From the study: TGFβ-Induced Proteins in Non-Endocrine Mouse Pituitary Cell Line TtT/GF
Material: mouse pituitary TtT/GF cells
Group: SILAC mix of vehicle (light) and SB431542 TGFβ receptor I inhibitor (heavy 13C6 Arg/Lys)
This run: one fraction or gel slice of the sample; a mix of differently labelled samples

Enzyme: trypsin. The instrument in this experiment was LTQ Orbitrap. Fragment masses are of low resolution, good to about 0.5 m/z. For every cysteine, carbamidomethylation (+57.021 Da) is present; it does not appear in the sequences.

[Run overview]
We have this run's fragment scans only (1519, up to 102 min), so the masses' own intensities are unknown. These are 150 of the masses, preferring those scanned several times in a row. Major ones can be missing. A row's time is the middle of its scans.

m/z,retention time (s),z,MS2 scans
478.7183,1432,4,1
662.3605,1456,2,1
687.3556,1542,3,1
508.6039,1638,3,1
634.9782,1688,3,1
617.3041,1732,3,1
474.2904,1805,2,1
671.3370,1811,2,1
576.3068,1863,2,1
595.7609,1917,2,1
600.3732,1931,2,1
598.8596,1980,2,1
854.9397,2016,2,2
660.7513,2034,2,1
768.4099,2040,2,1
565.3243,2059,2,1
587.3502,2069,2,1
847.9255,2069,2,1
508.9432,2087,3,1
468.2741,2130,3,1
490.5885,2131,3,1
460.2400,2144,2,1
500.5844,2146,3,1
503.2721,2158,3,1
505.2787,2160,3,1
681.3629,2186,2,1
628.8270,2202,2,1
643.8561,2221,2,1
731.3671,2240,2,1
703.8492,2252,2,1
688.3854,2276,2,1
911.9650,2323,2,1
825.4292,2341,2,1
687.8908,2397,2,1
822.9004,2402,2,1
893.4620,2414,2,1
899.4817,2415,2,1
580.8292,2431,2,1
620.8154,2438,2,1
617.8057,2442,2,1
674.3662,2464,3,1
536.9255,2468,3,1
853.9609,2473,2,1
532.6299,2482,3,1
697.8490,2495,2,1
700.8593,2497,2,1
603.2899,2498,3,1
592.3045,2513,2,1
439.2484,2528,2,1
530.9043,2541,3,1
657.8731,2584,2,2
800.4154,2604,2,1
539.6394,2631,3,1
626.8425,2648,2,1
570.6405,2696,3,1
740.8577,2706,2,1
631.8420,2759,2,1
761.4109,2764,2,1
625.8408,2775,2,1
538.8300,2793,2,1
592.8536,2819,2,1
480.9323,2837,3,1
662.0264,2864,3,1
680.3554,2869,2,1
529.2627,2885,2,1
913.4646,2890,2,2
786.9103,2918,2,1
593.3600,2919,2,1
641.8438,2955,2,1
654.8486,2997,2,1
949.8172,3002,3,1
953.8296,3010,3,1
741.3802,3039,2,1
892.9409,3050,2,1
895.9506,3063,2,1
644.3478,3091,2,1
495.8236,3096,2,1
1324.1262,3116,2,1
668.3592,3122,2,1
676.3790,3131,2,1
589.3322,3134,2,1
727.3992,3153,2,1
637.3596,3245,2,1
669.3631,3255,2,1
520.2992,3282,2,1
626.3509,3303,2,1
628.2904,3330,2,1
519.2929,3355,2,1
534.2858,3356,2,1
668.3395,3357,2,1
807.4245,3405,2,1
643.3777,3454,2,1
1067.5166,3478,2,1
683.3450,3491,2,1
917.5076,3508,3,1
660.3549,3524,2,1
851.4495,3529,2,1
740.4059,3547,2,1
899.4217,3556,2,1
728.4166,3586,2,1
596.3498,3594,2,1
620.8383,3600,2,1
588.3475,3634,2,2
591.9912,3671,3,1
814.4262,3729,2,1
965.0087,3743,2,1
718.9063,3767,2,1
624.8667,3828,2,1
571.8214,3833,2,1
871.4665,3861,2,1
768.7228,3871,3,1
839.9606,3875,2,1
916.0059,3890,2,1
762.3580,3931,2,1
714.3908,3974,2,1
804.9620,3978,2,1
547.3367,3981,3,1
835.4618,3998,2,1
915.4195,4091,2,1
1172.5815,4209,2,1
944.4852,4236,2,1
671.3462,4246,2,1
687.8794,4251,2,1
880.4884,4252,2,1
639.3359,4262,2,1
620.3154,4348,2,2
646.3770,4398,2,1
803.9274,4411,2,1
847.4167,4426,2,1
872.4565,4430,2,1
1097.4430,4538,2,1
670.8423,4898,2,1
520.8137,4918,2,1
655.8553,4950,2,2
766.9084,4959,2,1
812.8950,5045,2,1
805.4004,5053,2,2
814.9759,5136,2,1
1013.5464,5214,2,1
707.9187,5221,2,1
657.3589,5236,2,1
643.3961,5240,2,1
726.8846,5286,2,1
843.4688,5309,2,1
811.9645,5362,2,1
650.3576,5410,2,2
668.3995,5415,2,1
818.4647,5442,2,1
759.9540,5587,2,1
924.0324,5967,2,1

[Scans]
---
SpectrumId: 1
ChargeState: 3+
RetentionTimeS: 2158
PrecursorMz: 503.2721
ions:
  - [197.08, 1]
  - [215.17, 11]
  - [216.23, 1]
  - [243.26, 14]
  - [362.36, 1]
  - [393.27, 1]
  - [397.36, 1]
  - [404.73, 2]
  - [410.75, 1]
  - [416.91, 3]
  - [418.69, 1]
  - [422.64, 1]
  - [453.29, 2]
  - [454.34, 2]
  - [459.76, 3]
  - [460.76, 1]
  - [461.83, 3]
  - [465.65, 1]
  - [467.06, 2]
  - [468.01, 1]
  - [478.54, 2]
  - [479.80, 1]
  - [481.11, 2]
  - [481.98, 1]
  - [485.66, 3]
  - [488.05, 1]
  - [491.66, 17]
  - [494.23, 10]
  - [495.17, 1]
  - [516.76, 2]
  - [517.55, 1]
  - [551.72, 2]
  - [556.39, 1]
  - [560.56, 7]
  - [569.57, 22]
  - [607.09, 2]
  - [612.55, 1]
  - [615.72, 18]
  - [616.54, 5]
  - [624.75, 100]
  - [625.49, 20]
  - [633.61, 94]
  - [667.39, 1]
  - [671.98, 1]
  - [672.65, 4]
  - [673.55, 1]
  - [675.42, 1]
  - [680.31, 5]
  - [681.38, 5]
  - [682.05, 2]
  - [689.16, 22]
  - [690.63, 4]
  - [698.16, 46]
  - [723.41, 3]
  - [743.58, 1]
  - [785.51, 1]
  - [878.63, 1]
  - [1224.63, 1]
Ion assignments: y7^2 (461.83), y9^2 (569.57), y10^2 (633.61), y11^2 (698.16), b2 (243.26), b6 (723.41), y9-18^2 (560.56), y10-18^2 (624.75), y11-18^2 (689.16), a2 (215.17)
Interpretation: IEQSQHLFQIHK, very strong
From: Arfaptin-1 (Arfip1, G5E8V9)

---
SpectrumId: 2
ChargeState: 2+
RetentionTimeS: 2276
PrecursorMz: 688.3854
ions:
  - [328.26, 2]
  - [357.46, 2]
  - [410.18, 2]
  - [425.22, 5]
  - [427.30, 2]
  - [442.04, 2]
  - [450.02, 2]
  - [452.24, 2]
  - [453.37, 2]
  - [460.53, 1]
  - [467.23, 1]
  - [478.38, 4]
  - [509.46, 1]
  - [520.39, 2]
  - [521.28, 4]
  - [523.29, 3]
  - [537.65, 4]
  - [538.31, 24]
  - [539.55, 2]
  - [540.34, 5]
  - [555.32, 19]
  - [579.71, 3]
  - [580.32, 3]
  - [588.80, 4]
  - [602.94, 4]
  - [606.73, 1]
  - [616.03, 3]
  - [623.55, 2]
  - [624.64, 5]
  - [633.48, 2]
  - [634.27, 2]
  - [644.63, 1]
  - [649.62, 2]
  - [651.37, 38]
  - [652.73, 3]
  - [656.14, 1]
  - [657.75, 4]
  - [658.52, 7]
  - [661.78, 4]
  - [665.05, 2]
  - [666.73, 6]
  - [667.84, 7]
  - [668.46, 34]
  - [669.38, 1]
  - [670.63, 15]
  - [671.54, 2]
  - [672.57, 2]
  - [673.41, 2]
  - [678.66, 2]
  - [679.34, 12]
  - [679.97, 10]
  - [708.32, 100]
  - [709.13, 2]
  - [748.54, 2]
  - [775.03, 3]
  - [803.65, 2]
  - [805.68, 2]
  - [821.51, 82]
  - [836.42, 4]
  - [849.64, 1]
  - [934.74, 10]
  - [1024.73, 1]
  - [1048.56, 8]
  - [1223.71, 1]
Ion assignments: y6 (540.34), y8 (708.32), y9 (821.51), y10 (934.74), y11 (1048.56), y12^2 (588.80), y13^2 (624.64), b5 (442.04), b6 (555.32), b7 (668.46), b9 (836.42), y6-17 (523.29), b5-17 (425.22), b6-17 (538.31), b8-17 (748.54), parent-18^2 (679.34), b7+i (669.38), y8+i (709.13)
Interpretation: GAAQNIIPASTGAAK(+6.02), very strong
From: Glyceraldehyde-3-phosphate dehydrogenase (Gapdh, P16858)

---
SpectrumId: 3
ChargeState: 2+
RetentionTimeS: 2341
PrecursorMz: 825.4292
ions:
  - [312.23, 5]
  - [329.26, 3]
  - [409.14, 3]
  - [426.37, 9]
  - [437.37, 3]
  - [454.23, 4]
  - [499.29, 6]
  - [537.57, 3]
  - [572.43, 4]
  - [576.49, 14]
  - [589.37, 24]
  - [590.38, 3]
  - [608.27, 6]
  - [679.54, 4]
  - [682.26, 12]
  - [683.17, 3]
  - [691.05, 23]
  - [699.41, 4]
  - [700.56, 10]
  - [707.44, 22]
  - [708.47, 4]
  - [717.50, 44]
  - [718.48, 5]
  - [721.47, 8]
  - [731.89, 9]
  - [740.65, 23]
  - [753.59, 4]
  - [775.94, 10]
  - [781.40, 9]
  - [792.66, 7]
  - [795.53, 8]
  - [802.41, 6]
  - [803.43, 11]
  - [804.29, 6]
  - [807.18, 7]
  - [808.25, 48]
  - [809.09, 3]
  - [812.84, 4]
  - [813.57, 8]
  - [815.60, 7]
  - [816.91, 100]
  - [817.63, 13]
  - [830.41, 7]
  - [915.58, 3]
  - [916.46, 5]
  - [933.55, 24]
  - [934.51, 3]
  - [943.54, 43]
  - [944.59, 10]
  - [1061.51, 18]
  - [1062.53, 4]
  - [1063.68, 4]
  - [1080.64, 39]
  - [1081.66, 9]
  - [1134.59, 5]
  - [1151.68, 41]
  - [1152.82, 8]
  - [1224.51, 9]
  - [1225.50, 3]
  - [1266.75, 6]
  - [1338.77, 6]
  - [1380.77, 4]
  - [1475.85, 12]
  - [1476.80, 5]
Ion assignments: y2 (312.23), y3 (426.37), y4 (589.37), y5 (717.50), y6 (830.41), y7 (943.54), y8 (1080.64), y9 (1151.68), y9^2 (576.49), y10 (1266.75), y11 (1380.77), y11^2 (691.05), y12^2 (740.65), y13^2 (775.94), b5 (499.29), b7 (707.44), b9 (933.55), b10 (1061.51), b12 (1338.77), b13 (1475.85), y5-18 (699.41), y8-17 (1063.68), y9-17 (1134.59), b8-18 (802.41), b8-17 (803.43), b9-18 (915.58), parent-18^2 (816.91), y4+i (590.38), b7+i (708.47), y5+i (718.48), b8-17+i (804.29), b9+i (934.51), y7+i (944.59), b10+i (1062.53), y8+i (1081.66), y9+i (1152.82), b13+i (1476.80)
Interpretation: VAVNDAHLLQYNHR, very strong
From: Galectin-3 (Lgals3, P16110)

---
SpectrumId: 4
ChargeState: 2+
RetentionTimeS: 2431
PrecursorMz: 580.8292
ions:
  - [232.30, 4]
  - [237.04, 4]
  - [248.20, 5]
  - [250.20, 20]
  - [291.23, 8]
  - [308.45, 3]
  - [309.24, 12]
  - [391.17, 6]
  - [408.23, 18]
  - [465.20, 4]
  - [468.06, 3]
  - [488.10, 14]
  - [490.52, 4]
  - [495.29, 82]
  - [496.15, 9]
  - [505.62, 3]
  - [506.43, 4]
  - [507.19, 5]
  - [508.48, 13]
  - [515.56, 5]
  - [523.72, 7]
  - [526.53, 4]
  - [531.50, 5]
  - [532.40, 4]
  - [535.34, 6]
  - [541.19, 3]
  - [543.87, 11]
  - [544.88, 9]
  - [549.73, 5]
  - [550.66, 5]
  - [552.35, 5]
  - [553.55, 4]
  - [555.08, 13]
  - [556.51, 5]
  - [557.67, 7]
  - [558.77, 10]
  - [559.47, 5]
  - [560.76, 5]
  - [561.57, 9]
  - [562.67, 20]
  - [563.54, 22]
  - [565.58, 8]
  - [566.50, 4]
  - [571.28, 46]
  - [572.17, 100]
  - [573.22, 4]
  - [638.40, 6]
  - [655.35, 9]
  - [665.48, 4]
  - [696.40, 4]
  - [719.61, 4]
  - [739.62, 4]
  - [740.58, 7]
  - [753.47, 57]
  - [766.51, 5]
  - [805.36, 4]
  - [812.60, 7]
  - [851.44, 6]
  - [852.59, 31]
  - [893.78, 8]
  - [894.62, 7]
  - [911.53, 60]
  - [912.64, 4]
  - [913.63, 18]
Ion assignments: y2 (250.20), y6 (696.40), y7 (753.47), y8 (852.59), y9^2 (495.29), b3 (309.24), b4 (408.23), b5 (465.20), b7 (665.48), b9 (911.53), y2-18 (232.30), b3-18 (291.23), b4-17 (391.17), parent-18^2 (572.17), b9+i (912.64)
Interpretation: NGHVGISFVPK(+6.02), very strong
From: Filamin-A (Flna, Q8BTM8)

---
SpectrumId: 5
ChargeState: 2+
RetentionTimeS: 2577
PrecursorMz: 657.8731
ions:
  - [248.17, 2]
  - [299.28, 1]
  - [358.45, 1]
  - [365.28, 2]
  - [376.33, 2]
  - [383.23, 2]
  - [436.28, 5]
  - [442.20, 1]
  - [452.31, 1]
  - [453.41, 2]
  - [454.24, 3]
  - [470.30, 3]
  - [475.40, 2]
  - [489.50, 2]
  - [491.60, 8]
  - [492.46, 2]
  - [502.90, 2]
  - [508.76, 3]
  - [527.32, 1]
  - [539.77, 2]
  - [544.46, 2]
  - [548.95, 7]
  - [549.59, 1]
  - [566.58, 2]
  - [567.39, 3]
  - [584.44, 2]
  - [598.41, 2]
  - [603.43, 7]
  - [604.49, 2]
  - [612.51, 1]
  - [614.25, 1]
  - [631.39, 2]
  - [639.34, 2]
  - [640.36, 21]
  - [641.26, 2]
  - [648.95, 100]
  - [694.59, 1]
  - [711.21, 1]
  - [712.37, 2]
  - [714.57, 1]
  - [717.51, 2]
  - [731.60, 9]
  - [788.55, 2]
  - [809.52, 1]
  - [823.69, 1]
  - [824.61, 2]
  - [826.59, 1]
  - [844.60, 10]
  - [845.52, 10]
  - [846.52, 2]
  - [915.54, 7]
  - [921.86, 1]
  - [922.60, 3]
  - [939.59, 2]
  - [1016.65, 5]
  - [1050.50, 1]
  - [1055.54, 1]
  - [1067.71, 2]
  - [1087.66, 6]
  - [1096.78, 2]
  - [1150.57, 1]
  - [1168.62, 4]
Ion assignments: y3 (376.33), y5 (603.43), y6 (731.60), y7 (844.60), y8 (915.54), y9 (1016.65), y10 (1087.66), y10^2 (544.46), b11 (1168.62), b5-17 (454.24), b6-17 (567.39), b9-17 (922.60), parent-18^2 (648.95), y5+i (604.49)
Interpretation: QVATALQNLQTK, very strong
From: Vinculin (Vcl, Q64727)

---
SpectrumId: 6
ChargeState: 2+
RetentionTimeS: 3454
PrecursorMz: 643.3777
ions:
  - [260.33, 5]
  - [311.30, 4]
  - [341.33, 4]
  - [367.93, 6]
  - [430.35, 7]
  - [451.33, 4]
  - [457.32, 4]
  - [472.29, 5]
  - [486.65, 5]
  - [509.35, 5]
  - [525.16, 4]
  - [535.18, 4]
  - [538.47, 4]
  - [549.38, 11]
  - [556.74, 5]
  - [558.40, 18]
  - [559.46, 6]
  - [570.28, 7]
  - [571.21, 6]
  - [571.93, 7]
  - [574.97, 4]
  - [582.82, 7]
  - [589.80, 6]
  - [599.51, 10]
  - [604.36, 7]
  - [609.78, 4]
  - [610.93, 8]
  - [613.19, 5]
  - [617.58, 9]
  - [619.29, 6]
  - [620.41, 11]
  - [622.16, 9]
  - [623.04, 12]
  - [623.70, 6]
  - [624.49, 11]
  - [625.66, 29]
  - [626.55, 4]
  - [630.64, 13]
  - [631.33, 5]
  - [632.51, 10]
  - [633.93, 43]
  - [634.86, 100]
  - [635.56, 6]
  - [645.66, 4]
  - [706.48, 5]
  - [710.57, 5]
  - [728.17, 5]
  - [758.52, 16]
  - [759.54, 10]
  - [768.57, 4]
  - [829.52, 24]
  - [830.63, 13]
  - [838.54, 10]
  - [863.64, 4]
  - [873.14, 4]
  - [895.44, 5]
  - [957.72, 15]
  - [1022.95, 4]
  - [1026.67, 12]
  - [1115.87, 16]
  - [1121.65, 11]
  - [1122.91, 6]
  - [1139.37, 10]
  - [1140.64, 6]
Ion assignments: y2 (260.33), y4 (430.35), y6 (558.40), y8 (758.52), y9 (829.52), y10 (957.72), y12 (1115.87), b5 (457.32), b12 (1026.67), y12-18^2 (549.38), b4-18 (311.30), b7-17 (624.49), b8-18 (710.57), b9-17 (768.57), b10-18 (838.54), b11-18 (895.44), b13-18 (1121.65), parent-18^2 (633.93), y6+i (559.46), y8+i (759.54), y9+i (830.63)
Interpretation: AVGTQALSGAGLLK, very strong
From: Sorting nexin-1 (Snx1, Q9WV80)

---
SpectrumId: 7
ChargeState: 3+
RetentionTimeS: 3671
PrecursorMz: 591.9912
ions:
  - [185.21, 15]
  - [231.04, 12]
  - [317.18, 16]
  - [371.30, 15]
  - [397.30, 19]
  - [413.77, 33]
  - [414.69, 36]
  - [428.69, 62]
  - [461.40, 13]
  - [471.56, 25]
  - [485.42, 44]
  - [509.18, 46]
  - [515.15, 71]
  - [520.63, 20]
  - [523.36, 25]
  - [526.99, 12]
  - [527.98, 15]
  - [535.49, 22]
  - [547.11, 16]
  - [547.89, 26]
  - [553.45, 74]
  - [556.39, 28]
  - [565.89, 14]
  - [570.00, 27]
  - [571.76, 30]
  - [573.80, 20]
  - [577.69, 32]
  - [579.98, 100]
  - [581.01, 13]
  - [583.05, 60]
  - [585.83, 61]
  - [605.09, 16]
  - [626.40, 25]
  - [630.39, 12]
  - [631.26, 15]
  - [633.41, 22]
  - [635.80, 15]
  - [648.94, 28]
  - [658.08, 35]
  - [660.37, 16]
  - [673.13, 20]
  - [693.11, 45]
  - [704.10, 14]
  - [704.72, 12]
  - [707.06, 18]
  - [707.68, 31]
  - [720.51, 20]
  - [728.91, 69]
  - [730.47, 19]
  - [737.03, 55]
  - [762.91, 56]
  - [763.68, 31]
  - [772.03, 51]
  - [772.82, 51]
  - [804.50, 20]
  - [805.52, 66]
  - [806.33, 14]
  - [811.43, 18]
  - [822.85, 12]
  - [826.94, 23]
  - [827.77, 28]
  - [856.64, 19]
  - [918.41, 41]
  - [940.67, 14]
Ion assignments: y5 (633.41), y7 (805.52), y8 (918.41), y10^2 (577.69), y11^2 (626.40), y13^2 (737.03), b2 (231.04), b5 (523.36), b8^2 (428.69), b9^2 (485.42), b11^2 (571.76), b15^2 (811.43), b10-18^2 (526.99), y7+i (806.33)
Interpretation: DDASK(+6.02)PVHLTAFLGYK(+6.02), very strong
From: Large ribosomal subunit protein uL3 (Rpl3, P27659)

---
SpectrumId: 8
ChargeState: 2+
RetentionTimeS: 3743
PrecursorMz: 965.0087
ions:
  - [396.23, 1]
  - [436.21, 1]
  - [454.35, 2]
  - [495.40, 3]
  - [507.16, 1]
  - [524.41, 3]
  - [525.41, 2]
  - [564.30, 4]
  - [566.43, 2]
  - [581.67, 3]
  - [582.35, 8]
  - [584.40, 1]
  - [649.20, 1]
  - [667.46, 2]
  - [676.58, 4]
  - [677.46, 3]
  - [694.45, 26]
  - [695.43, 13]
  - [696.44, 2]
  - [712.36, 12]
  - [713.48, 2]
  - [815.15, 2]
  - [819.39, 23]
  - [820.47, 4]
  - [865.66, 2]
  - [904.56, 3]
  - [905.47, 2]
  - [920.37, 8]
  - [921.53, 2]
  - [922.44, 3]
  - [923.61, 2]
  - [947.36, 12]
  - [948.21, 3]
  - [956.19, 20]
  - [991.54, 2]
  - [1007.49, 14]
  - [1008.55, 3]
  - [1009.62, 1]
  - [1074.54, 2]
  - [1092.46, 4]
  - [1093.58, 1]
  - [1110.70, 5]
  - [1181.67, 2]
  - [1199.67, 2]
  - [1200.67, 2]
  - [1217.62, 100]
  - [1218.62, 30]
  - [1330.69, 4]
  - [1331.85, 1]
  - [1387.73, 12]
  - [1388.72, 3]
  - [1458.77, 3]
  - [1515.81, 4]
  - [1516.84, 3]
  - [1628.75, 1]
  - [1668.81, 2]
Ion assignments: y7 (819.39), y8 (920.37), y9 (1007.49), y11 (1217.62), y12 (1330.69), y13 (1387.73), y14 (1458.77), y15 (1515.81), y16^2 (815.15), y17^2 (865.66), b8 (712.36), b10 (922.44), b12 (1110.70), b17 (1668.81), y9-18^2 (495.40), y11-18 (1199.67), b4-18 (396.23), b6-18 (524.41), b7-17 (582.35), b10-18 (904.56), b11-18 (991.54), b12-18 (1092.46), b8-18 or y13^2 (694.45), parent-18^2 (956.19), b8+i (713.48), y7+i (820.47), y8+i (921.53), b10+i (923.61), y9+i (1008.55), y11+i (1218.62), y12+i (1331.85), y13+i (1388.72), y15+i (1516.84)
Interpretation: QATLGAGLPISTPCTTVNK, very strong
From: Acetyl-CoA acetyltransferase, mitochondrial (Acat1, Q8QZT1)

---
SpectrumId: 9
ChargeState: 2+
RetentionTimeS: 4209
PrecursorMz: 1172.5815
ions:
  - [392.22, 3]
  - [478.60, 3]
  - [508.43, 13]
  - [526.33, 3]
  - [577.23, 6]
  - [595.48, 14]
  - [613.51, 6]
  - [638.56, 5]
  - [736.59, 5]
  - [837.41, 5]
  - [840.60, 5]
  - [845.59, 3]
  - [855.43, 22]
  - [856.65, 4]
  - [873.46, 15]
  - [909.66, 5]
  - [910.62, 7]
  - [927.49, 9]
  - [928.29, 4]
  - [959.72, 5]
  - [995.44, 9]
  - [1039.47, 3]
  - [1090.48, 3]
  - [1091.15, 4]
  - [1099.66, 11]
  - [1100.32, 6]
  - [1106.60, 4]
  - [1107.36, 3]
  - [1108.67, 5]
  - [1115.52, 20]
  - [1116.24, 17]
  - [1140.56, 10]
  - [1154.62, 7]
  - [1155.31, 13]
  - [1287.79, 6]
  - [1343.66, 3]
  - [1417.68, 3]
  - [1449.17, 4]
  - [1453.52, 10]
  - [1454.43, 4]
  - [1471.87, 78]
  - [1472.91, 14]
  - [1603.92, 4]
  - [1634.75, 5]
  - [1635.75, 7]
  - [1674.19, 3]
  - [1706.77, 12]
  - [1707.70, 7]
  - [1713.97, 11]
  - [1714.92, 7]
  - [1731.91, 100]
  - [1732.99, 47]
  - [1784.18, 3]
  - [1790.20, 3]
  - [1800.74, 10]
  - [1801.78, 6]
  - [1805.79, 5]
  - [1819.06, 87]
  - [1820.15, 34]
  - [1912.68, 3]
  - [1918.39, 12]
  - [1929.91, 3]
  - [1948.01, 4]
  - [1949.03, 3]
Ion assignments: y6 (638.56), y8 (840.60), y9 (927.49), y11 (1140.56), y12 (1287.79), y14 (1471.87), y15 (1634.75), y16 (1731.91), y17 (1819.06), y18^2 (959.72), y19^2 (995.44), y22^2 (1115.52), b7 (526.33), b8 (613.51), b10 (873.46), b15 (1417.68), b18 (1706.77), b19 (1805.79), b21 (1948.01), b23^2 (1099.66), y9-18 (909.66), y16-18 (1713.97), b7-18 (508.43), b8-18 (595.48), b10-18 (855.43), b12-18 (1039.47), b21-18 (1929.91), a10 (845.59), y9+i (928.29), y14+i (1472.91), b18+i (1707.70), y16+i (1732.99), y17+i (1820.15), b21+i (1949.03)
Interpretation: GGPGSAVSPYPSFNVSSDVAALHK, very strong
From: Annexin A1 (Anxa1, P10107)

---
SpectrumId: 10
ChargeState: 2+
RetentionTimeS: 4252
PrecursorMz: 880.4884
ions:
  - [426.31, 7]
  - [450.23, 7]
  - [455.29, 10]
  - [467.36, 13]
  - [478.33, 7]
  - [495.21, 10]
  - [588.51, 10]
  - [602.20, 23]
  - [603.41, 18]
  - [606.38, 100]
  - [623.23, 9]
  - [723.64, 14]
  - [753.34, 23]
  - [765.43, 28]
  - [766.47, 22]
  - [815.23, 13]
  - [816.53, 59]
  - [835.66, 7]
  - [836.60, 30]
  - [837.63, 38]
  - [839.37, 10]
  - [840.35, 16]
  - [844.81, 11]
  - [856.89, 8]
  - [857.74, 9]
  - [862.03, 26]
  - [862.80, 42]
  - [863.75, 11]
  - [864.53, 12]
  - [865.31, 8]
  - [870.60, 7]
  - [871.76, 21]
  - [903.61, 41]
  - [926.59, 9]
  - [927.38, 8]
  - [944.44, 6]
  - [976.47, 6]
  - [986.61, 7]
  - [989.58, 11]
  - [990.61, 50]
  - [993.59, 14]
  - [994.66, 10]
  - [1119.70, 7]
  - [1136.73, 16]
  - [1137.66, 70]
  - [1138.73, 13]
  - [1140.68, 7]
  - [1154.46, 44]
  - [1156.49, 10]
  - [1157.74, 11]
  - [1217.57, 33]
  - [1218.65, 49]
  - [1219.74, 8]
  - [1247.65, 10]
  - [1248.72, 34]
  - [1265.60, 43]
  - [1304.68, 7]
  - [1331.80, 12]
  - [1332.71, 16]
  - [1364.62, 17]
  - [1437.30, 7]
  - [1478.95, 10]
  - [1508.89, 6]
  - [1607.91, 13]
Ion assignments: y6 (606.38), y8 (816.53), y9 (903.61), y10 (990.61), y11 (1137.66), y12 (1265.60), y14 (1478.95), b5 (495.21), b6 (623.23), b9 (944.44), b15 (1508.89), b16 (1607.91), y11-18 (1119.70), y12-18 (1247.65), y12-17 (1248.72), b5-17 (478.33), b7-17 (753.34), b8-18 (839.37), b9-18 (926.59), b11-18 (1136.73), a5 (467.36), parent-18^2 (871.76), y11+i (1138.73)
Interpretation: APLNVQFSSPLPGEAVK(+6.02), very strong
From: Filamin-B (Flnb, Q80X90)

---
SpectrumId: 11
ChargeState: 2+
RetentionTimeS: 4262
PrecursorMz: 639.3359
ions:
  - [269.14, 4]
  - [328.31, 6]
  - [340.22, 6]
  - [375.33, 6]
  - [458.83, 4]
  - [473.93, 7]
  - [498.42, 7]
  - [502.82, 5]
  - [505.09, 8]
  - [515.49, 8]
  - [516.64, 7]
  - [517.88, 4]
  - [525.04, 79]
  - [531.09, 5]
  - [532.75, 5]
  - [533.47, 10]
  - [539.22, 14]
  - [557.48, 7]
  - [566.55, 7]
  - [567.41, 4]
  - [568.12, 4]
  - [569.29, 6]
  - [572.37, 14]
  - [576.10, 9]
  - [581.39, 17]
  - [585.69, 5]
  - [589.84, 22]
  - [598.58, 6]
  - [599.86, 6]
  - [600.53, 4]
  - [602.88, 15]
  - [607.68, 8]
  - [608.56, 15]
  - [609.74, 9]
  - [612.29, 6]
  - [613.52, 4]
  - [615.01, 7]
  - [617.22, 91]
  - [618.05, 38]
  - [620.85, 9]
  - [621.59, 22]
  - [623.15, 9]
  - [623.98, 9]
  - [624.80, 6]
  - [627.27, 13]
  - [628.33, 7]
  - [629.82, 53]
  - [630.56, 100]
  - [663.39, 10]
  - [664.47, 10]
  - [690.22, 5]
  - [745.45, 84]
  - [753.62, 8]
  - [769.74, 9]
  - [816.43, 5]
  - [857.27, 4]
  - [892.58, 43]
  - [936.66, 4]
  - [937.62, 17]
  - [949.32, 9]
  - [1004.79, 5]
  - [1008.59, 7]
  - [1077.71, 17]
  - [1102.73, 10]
Ion assignments: y3 (375.33), y6 (745.45), y7 (892.58), y9 (1077.71), y10^2 (589.84), b5 (533.47), b7 (816.43), b5-18 (515.49)
Interpretation: VTGQFPWSSLR, very strong
From: Sorting and assembly machinery component 50 homolog (Samm50, Q8BGH2)

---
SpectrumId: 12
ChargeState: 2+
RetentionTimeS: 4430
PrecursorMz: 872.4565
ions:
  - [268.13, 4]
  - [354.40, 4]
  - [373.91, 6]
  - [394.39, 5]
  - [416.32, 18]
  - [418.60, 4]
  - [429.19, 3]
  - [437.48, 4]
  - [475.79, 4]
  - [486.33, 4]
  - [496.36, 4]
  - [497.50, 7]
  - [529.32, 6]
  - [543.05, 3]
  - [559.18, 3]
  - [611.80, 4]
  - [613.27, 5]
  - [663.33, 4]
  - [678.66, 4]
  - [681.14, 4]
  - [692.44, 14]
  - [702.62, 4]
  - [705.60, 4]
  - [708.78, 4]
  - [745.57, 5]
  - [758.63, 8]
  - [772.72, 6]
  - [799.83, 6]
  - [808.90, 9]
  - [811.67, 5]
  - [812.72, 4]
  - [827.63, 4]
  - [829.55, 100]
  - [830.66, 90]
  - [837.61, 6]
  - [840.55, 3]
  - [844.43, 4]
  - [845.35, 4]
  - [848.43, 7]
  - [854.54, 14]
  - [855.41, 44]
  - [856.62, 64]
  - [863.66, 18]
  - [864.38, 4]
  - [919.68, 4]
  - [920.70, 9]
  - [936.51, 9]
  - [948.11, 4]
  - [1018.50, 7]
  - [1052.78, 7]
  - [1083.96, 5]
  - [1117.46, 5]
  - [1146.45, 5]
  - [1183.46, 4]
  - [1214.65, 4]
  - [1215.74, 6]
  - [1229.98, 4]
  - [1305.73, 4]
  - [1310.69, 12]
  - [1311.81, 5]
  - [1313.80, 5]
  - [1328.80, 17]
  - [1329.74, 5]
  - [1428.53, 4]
Ion assignments: y4 (416.32), y5 (529.32), y6 (692.44), y8 (848.43), y9 (919.68), b4 (497.50), b11 (1052.78), b12 (1215.74), b13 (1328.80), b10-17 (936.51), b13-18 (1310.69), parent-18^2 (863.66), b13-18+i (1311.81), b13+i (1329.74)
Interpretation: YLYGTGAVAGVYLPGSR, very strong
From: Plectin (Plec, Q9QXS1)

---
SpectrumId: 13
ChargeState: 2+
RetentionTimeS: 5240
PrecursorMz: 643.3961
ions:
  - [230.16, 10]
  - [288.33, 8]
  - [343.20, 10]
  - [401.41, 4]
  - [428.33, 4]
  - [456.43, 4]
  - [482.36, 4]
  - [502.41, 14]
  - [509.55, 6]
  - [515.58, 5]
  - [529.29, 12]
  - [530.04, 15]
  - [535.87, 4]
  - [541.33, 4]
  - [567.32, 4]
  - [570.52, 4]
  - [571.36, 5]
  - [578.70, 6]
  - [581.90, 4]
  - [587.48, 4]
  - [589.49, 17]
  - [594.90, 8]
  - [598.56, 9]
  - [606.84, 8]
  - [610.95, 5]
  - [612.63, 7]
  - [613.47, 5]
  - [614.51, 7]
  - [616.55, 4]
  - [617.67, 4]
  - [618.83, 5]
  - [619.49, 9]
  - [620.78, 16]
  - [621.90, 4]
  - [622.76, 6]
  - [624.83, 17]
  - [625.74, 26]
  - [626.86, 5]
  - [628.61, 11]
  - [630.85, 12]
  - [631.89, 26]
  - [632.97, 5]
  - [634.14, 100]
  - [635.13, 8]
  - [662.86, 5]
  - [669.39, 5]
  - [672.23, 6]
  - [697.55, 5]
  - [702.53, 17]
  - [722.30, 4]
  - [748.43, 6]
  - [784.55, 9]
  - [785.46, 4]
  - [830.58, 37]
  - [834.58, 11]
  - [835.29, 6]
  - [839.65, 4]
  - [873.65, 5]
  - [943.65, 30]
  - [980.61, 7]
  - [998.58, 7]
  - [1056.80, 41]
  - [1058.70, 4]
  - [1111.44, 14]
Ion assignments: y2 (288.33), y3 (401.41), y4 (502.41), y5 (589.49), y6 (702.53), y7 (830.58), y8 (943.65), y9 (1056.80), b2 (230.16), b3 (343.20), b4 (456.43), b6 (697.55), b7 (784.55), b9 (998.58), y5-18 (571.36), b5-17 (567.32), b9-18 (980.61), a4 (428.33), parent-18^2 (634.14), b7+i (785.46)
Interpretation: TQLIQLSTLLR, very strong
From: TBC1 domain family member 15 (Tbc1d15, Q9CXF4)

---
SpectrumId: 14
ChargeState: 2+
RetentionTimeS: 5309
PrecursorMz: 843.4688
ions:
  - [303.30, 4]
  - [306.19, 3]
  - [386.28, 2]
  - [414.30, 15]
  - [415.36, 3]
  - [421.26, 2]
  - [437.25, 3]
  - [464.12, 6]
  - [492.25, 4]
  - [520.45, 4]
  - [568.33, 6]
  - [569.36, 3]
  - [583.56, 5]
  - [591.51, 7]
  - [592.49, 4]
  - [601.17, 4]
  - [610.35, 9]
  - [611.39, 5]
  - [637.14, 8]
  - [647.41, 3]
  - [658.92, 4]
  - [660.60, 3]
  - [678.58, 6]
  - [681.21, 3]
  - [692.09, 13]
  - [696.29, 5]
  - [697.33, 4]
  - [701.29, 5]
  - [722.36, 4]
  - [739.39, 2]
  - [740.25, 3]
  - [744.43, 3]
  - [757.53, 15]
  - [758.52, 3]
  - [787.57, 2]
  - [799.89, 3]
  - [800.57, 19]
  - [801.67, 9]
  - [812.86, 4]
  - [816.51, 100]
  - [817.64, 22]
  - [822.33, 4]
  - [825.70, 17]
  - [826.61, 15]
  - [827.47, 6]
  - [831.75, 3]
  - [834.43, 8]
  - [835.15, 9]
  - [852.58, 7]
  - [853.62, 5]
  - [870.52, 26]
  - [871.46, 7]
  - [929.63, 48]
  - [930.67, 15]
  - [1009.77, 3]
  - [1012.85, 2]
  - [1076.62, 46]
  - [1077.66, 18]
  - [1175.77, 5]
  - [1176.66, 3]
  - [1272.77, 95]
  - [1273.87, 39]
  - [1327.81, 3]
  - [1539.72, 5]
Ion assignments: y7 (816.51), y8 (929.63), y9 (1076.62), y10 (1175.77), y11 (1272.77), b4 (414.30), b6 (610.35), b7 (757.53), b8 (870.52), b12 (1327.81), b14 (1539.72), y12-18^2 (692.09), b7-18 (739.39), b8-18 (852.58), a4 (386.28), parent-18^2 (834.43), b4+i (415.36), y7+i (817.64), b8+i (871.46), y8+i (930.67), y9+i (1077.66), y10+i (1176.66), y11+i (1273.87)
Interpretation: LGDQPVFLPTQMLVK, very strong
From: Tyrosine-protein kinase receptor UFO (Axl, Q00993)

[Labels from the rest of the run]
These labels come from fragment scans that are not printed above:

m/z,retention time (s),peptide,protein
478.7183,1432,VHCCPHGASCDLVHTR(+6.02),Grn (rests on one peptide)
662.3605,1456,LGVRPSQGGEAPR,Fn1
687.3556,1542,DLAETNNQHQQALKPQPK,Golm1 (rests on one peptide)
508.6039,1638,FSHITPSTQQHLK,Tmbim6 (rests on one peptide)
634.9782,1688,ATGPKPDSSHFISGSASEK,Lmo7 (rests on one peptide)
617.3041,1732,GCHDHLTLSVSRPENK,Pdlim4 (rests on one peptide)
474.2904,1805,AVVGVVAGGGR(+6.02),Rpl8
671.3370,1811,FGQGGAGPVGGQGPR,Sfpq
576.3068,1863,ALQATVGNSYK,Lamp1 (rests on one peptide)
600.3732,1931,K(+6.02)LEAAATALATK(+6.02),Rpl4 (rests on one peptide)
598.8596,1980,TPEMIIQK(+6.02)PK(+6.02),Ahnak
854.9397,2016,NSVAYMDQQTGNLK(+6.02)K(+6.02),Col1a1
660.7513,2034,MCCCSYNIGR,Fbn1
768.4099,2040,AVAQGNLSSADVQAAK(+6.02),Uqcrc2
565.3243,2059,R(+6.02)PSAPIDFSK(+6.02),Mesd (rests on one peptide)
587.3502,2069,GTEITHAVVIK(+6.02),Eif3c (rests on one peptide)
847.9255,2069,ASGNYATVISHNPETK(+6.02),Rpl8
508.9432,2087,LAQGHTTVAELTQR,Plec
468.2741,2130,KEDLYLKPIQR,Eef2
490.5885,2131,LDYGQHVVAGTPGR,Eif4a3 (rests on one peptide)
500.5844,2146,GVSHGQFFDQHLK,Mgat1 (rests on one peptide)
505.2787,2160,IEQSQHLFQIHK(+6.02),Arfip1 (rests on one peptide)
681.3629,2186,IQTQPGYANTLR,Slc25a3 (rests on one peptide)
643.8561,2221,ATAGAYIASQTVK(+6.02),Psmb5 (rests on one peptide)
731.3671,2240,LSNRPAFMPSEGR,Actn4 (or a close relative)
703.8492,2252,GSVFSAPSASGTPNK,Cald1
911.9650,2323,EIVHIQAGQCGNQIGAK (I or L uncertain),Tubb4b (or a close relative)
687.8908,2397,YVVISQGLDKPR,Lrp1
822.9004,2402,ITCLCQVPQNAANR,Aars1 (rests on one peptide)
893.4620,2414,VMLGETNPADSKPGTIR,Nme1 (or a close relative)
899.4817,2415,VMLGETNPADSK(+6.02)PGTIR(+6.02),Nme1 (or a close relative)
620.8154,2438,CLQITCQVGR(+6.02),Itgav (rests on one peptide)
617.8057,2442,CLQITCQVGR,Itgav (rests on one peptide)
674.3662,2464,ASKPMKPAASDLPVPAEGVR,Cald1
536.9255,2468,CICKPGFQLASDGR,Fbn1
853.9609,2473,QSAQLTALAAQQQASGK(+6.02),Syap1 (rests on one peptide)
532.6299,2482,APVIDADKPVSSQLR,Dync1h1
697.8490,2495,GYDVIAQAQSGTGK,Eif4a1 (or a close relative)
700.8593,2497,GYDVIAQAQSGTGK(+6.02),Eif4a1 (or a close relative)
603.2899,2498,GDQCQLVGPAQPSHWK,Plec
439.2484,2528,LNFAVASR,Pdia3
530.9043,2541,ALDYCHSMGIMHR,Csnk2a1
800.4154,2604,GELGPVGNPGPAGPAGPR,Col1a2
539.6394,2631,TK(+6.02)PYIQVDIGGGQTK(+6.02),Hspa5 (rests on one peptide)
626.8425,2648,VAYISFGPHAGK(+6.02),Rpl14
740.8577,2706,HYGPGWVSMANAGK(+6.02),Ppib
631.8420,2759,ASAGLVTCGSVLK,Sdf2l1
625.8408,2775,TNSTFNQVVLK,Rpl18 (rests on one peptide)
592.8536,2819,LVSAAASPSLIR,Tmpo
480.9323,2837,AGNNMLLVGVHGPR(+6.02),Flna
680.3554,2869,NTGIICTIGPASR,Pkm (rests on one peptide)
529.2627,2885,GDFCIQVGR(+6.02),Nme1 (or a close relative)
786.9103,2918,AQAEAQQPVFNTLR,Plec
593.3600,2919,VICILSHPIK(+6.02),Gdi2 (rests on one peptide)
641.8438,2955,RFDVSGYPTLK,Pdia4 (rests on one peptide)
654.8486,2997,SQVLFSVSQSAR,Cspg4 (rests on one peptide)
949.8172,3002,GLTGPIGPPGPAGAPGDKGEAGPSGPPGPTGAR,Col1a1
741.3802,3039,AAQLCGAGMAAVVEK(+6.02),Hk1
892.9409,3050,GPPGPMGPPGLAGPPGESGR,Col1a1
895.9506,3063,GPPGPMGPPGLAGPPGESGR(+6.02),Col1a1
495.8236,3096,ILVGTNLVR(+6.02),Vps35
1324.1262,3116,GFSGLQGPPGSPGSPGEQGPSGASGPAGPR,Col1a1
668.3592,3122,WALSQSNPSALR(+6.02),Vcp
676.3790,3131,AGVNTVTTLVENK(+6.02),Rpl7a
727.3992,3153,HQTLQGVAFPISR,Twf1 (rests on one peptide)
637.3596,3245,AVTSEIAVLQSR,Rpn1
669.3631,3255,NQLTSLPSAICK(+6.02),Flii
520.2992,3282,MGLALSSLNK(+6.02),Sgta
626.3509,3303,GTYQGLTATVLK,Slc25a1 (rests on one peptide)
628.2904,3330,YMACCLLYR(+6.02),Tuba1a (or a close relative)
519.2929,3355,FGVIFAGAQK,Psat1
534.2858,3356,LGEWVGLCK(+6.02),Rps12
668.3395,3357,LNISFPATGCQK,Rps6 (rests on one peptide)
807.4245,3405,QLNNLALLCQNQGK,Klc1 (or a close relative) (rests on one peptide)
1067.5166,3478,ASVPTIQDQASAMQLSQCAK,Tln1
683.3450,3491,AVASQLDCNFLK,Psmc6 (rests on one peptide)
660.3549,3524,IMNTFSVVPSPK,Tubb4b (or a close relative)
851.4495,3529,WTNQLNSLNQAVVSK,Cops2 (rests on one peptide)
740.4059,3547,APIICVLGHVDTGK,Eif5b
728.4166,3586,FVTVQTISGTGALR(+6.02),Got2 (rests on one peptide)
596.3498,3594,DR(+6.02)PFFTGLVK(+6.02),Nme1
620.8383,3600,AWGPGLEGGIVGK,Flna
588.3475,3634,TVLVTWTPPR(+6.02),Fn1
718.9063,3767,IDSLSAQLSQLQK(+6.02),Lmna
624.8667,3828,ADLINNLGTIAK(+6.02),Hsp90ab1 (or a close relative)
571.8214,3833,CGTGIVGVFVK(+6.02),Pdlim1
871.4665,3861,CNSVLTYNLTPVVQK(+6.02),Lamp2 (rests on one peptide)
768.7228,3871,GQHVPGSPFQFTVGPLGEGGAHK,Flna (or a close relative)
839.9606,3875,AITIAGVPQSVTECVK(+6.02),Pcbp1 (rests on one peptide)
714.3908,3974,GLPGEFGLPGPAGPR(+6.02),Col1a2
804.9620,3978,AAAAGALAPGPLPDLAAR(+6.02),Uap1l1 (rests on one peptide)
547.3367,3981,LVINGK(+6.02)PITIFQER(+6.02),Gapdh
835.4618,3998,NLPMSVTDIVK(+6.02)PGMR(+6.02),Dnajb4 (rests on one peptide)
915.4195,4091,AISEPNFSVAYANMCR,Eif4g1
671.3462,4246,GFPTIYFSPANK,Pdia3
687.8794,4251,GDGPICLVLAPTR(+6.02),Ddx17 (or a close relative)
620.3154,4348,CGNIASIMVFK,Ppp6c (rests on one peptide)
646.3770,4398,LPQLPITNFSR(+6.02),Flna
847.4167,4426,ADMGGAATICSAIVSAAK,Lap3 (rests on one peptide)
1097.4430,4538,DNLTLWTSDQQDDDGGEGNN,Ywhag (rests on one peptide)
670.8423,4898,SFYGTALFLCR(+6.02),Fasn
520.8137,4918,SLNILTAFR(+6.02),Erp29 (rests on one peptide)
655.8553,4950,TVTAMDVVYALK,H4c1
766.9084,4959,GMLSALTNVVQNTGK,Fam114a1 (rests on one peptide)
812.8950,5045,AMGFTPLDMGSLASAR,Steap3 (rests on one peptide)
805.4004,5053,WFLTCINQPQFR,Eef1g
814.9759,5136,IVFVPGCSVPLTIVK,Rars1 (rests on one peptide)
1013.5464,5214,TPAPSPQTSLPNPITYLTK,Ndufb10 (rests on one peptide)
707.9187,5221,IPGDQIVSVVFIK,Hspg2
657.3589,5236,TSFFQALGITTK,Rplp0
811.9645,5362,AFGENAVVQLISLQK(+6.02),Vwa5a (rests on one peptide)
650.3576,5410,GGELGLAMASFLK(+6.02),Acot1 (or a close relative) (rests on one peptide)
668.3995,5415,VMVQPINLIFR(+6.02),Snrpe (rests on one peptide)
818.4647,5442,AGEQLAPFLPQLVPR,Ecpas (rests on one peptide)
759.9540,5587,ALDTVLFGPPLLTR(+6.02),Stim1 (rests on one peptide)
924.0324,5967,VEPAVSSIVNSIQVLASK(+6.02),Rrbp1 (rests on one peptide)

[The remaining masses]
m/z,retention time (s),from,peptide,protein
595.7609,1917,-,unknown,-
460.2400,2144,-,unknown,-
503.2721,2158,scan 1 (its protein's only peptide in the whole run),IEQSQHLFQIHK,Arfip1 (rests on one peptide)
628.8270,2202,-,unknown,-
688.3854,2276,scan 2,GAAQNIIPASTGAAK(+6.02),Gapdh
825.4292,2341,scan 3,VAVNDAHLLQYNHR,Lgals3
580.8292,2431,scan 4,NGHVGISFVPK(+6.02),Flna
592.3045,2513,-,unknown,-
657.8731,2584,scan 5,QVATALQNLQTK,Vcl
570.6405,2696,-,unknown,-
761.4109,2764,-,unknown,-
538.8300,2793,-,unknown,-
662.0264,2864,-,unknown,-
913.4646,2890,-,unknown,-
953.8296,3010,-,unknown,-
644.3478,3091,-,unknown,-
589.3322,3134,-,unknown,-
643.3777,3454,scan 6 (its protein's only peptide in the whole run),AVGTQALSGAGLLK,Snx1 (rests on one peptide)
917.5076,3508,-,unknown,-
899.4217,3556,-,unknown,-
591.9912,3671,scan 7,DDASK(+6.02)PVHLTAFLGYK(+6.02),Rpl3
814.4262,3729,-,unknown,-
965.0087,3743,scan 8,QATLGAGLPISTPCTTVNK,Acat1
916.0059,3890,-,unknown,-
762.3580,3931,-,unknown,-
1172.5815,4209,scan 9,GGPGSAVSPYPSFNVSSDVAALHK,Anxa1
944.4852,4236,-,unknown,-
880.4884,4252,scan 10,APLNVQFSSPLPGEAVK(+6.02),Flnb
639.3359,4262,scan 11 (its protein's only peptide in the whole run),VTGQFPWSSLR,Samm50 (rests on one peptide)
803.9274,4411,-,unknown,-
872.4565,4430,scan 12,YLYGTGAVAGVYLPGSR,Plec
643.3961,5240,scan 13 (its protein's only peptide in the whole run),TQLIQLSTLLR,Tbc1d15 (rests on one peptide)
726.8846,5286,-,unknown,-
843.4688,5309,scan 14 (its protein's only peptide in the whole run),LGDQPVFLPTQMLVK,Axl (rests on one peptide)

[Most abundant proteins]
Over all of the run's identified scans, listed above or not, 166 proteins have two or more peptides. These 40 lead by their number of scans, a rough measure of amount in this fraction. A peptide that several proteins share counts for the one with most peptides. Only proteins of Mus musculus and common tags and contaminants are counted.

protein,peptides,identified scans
"Filamin-A (Flna, Q8BTM8)",21,33
"Plectin (Plec, Q9QXS1)",14,21
"Collagen alpha-1(I) chain (Col1a1, P11087)",13,21
"Collagen alpha-2(I) chain (Col1a2, Q01149)",13,18
"Filamin-B (Flnb, Q80X90)",11,18
"Fibronectin (Fn1, P11276)",12,17
"Talin-1 (Tln1, P26039)",10,16
"AHNAK nucleoprotein (Ahnak, E9Q616)",8,13
"Prolow-density lipoprotein receptor-related protein 1 (Lrp1, Q91ZX7)",7,10
"Clathrin heavy chain 1 (Cltc, Q68FD5)",5,10
"Alpha-actinin-4 (Actn4, P57780)",5,9
"Histone H4 (H4c1, P62806)",4,8
"Vinculin (Vcl, Q64727)",4,8
"Phosphoglycerate kinase 1 (Pgk1, P09411)",3,8
"Tubulin beta-4B chain (Tubb4b, P68372) (or a close relative)",5,7
"Fibulin-2 (Fbln2, P37889)",4,7
"Non-POU domain-containing octamer-binding protein (Nono, Q99K48)",3,7
"Glyceraldehyde-3-phosphate dehydrogenase (Gapdh, P16858)",3,7
"Spectrin alpha chain, non-erythrocytic 1 (Sptan1, P16546)",3,7
"Fibrillin-1 (Fbn1, Q61554)",5,6
"Prelamin-A/C (Lmna, P48678)",4,6
"Nucleoside diphosphate kinase A (Nme1, P15532)",4,6
"Cytoplasmic dynein 1 heavy chain 1 (Dync1h1, Q9JHU4)",4,6
"Transitional endoplasmic reticulum ATPase (Vcp, Q01853)",4,6
"Phosphoserine aminotransferase (Psat1, Q99K85)",4,6
"Calponin-2 (Cnn2, Q08093)",4,6
"Galectin-3 (Lgals3, P16110)",3,6
"Eukaryotic initiation factor 4A-I (Eif4a1, P60843)",3,6
"Heat shock protein HSP 90-beta (Hsp90ab1, P11499)",3,6
"Alpha-enolase (Eno1, P17182)",3,6
"Small ribosomal subunit protein uS2 (Rpsa, P14206)",3,6
"Myb-binding protein 1A (Mybbp1a, Q7TPV4)",5,5
"Collagen alpha-1(III) chain (Col3a1, P08121)",4,5
"Elongation factor 2 (Eef2, P58252)",3,5
"Catenin delta-1 (Ctnnd1, P30999)",3,5
"Moesin (Msn, P26041) (or a close relative)",3,5
"Tubulin alpha-1A chain (Tuba1a, P68369) (or a close relative)",3,5
"Annexin A1 (Anxa1, P10107)",3,5
"Eukaryotic translation initiation factor 4 gamma 1 (Eif4g1, Q6NZJ6)",3,5
"Triosephosphate isomerase (Tpi1, P17751)",3,5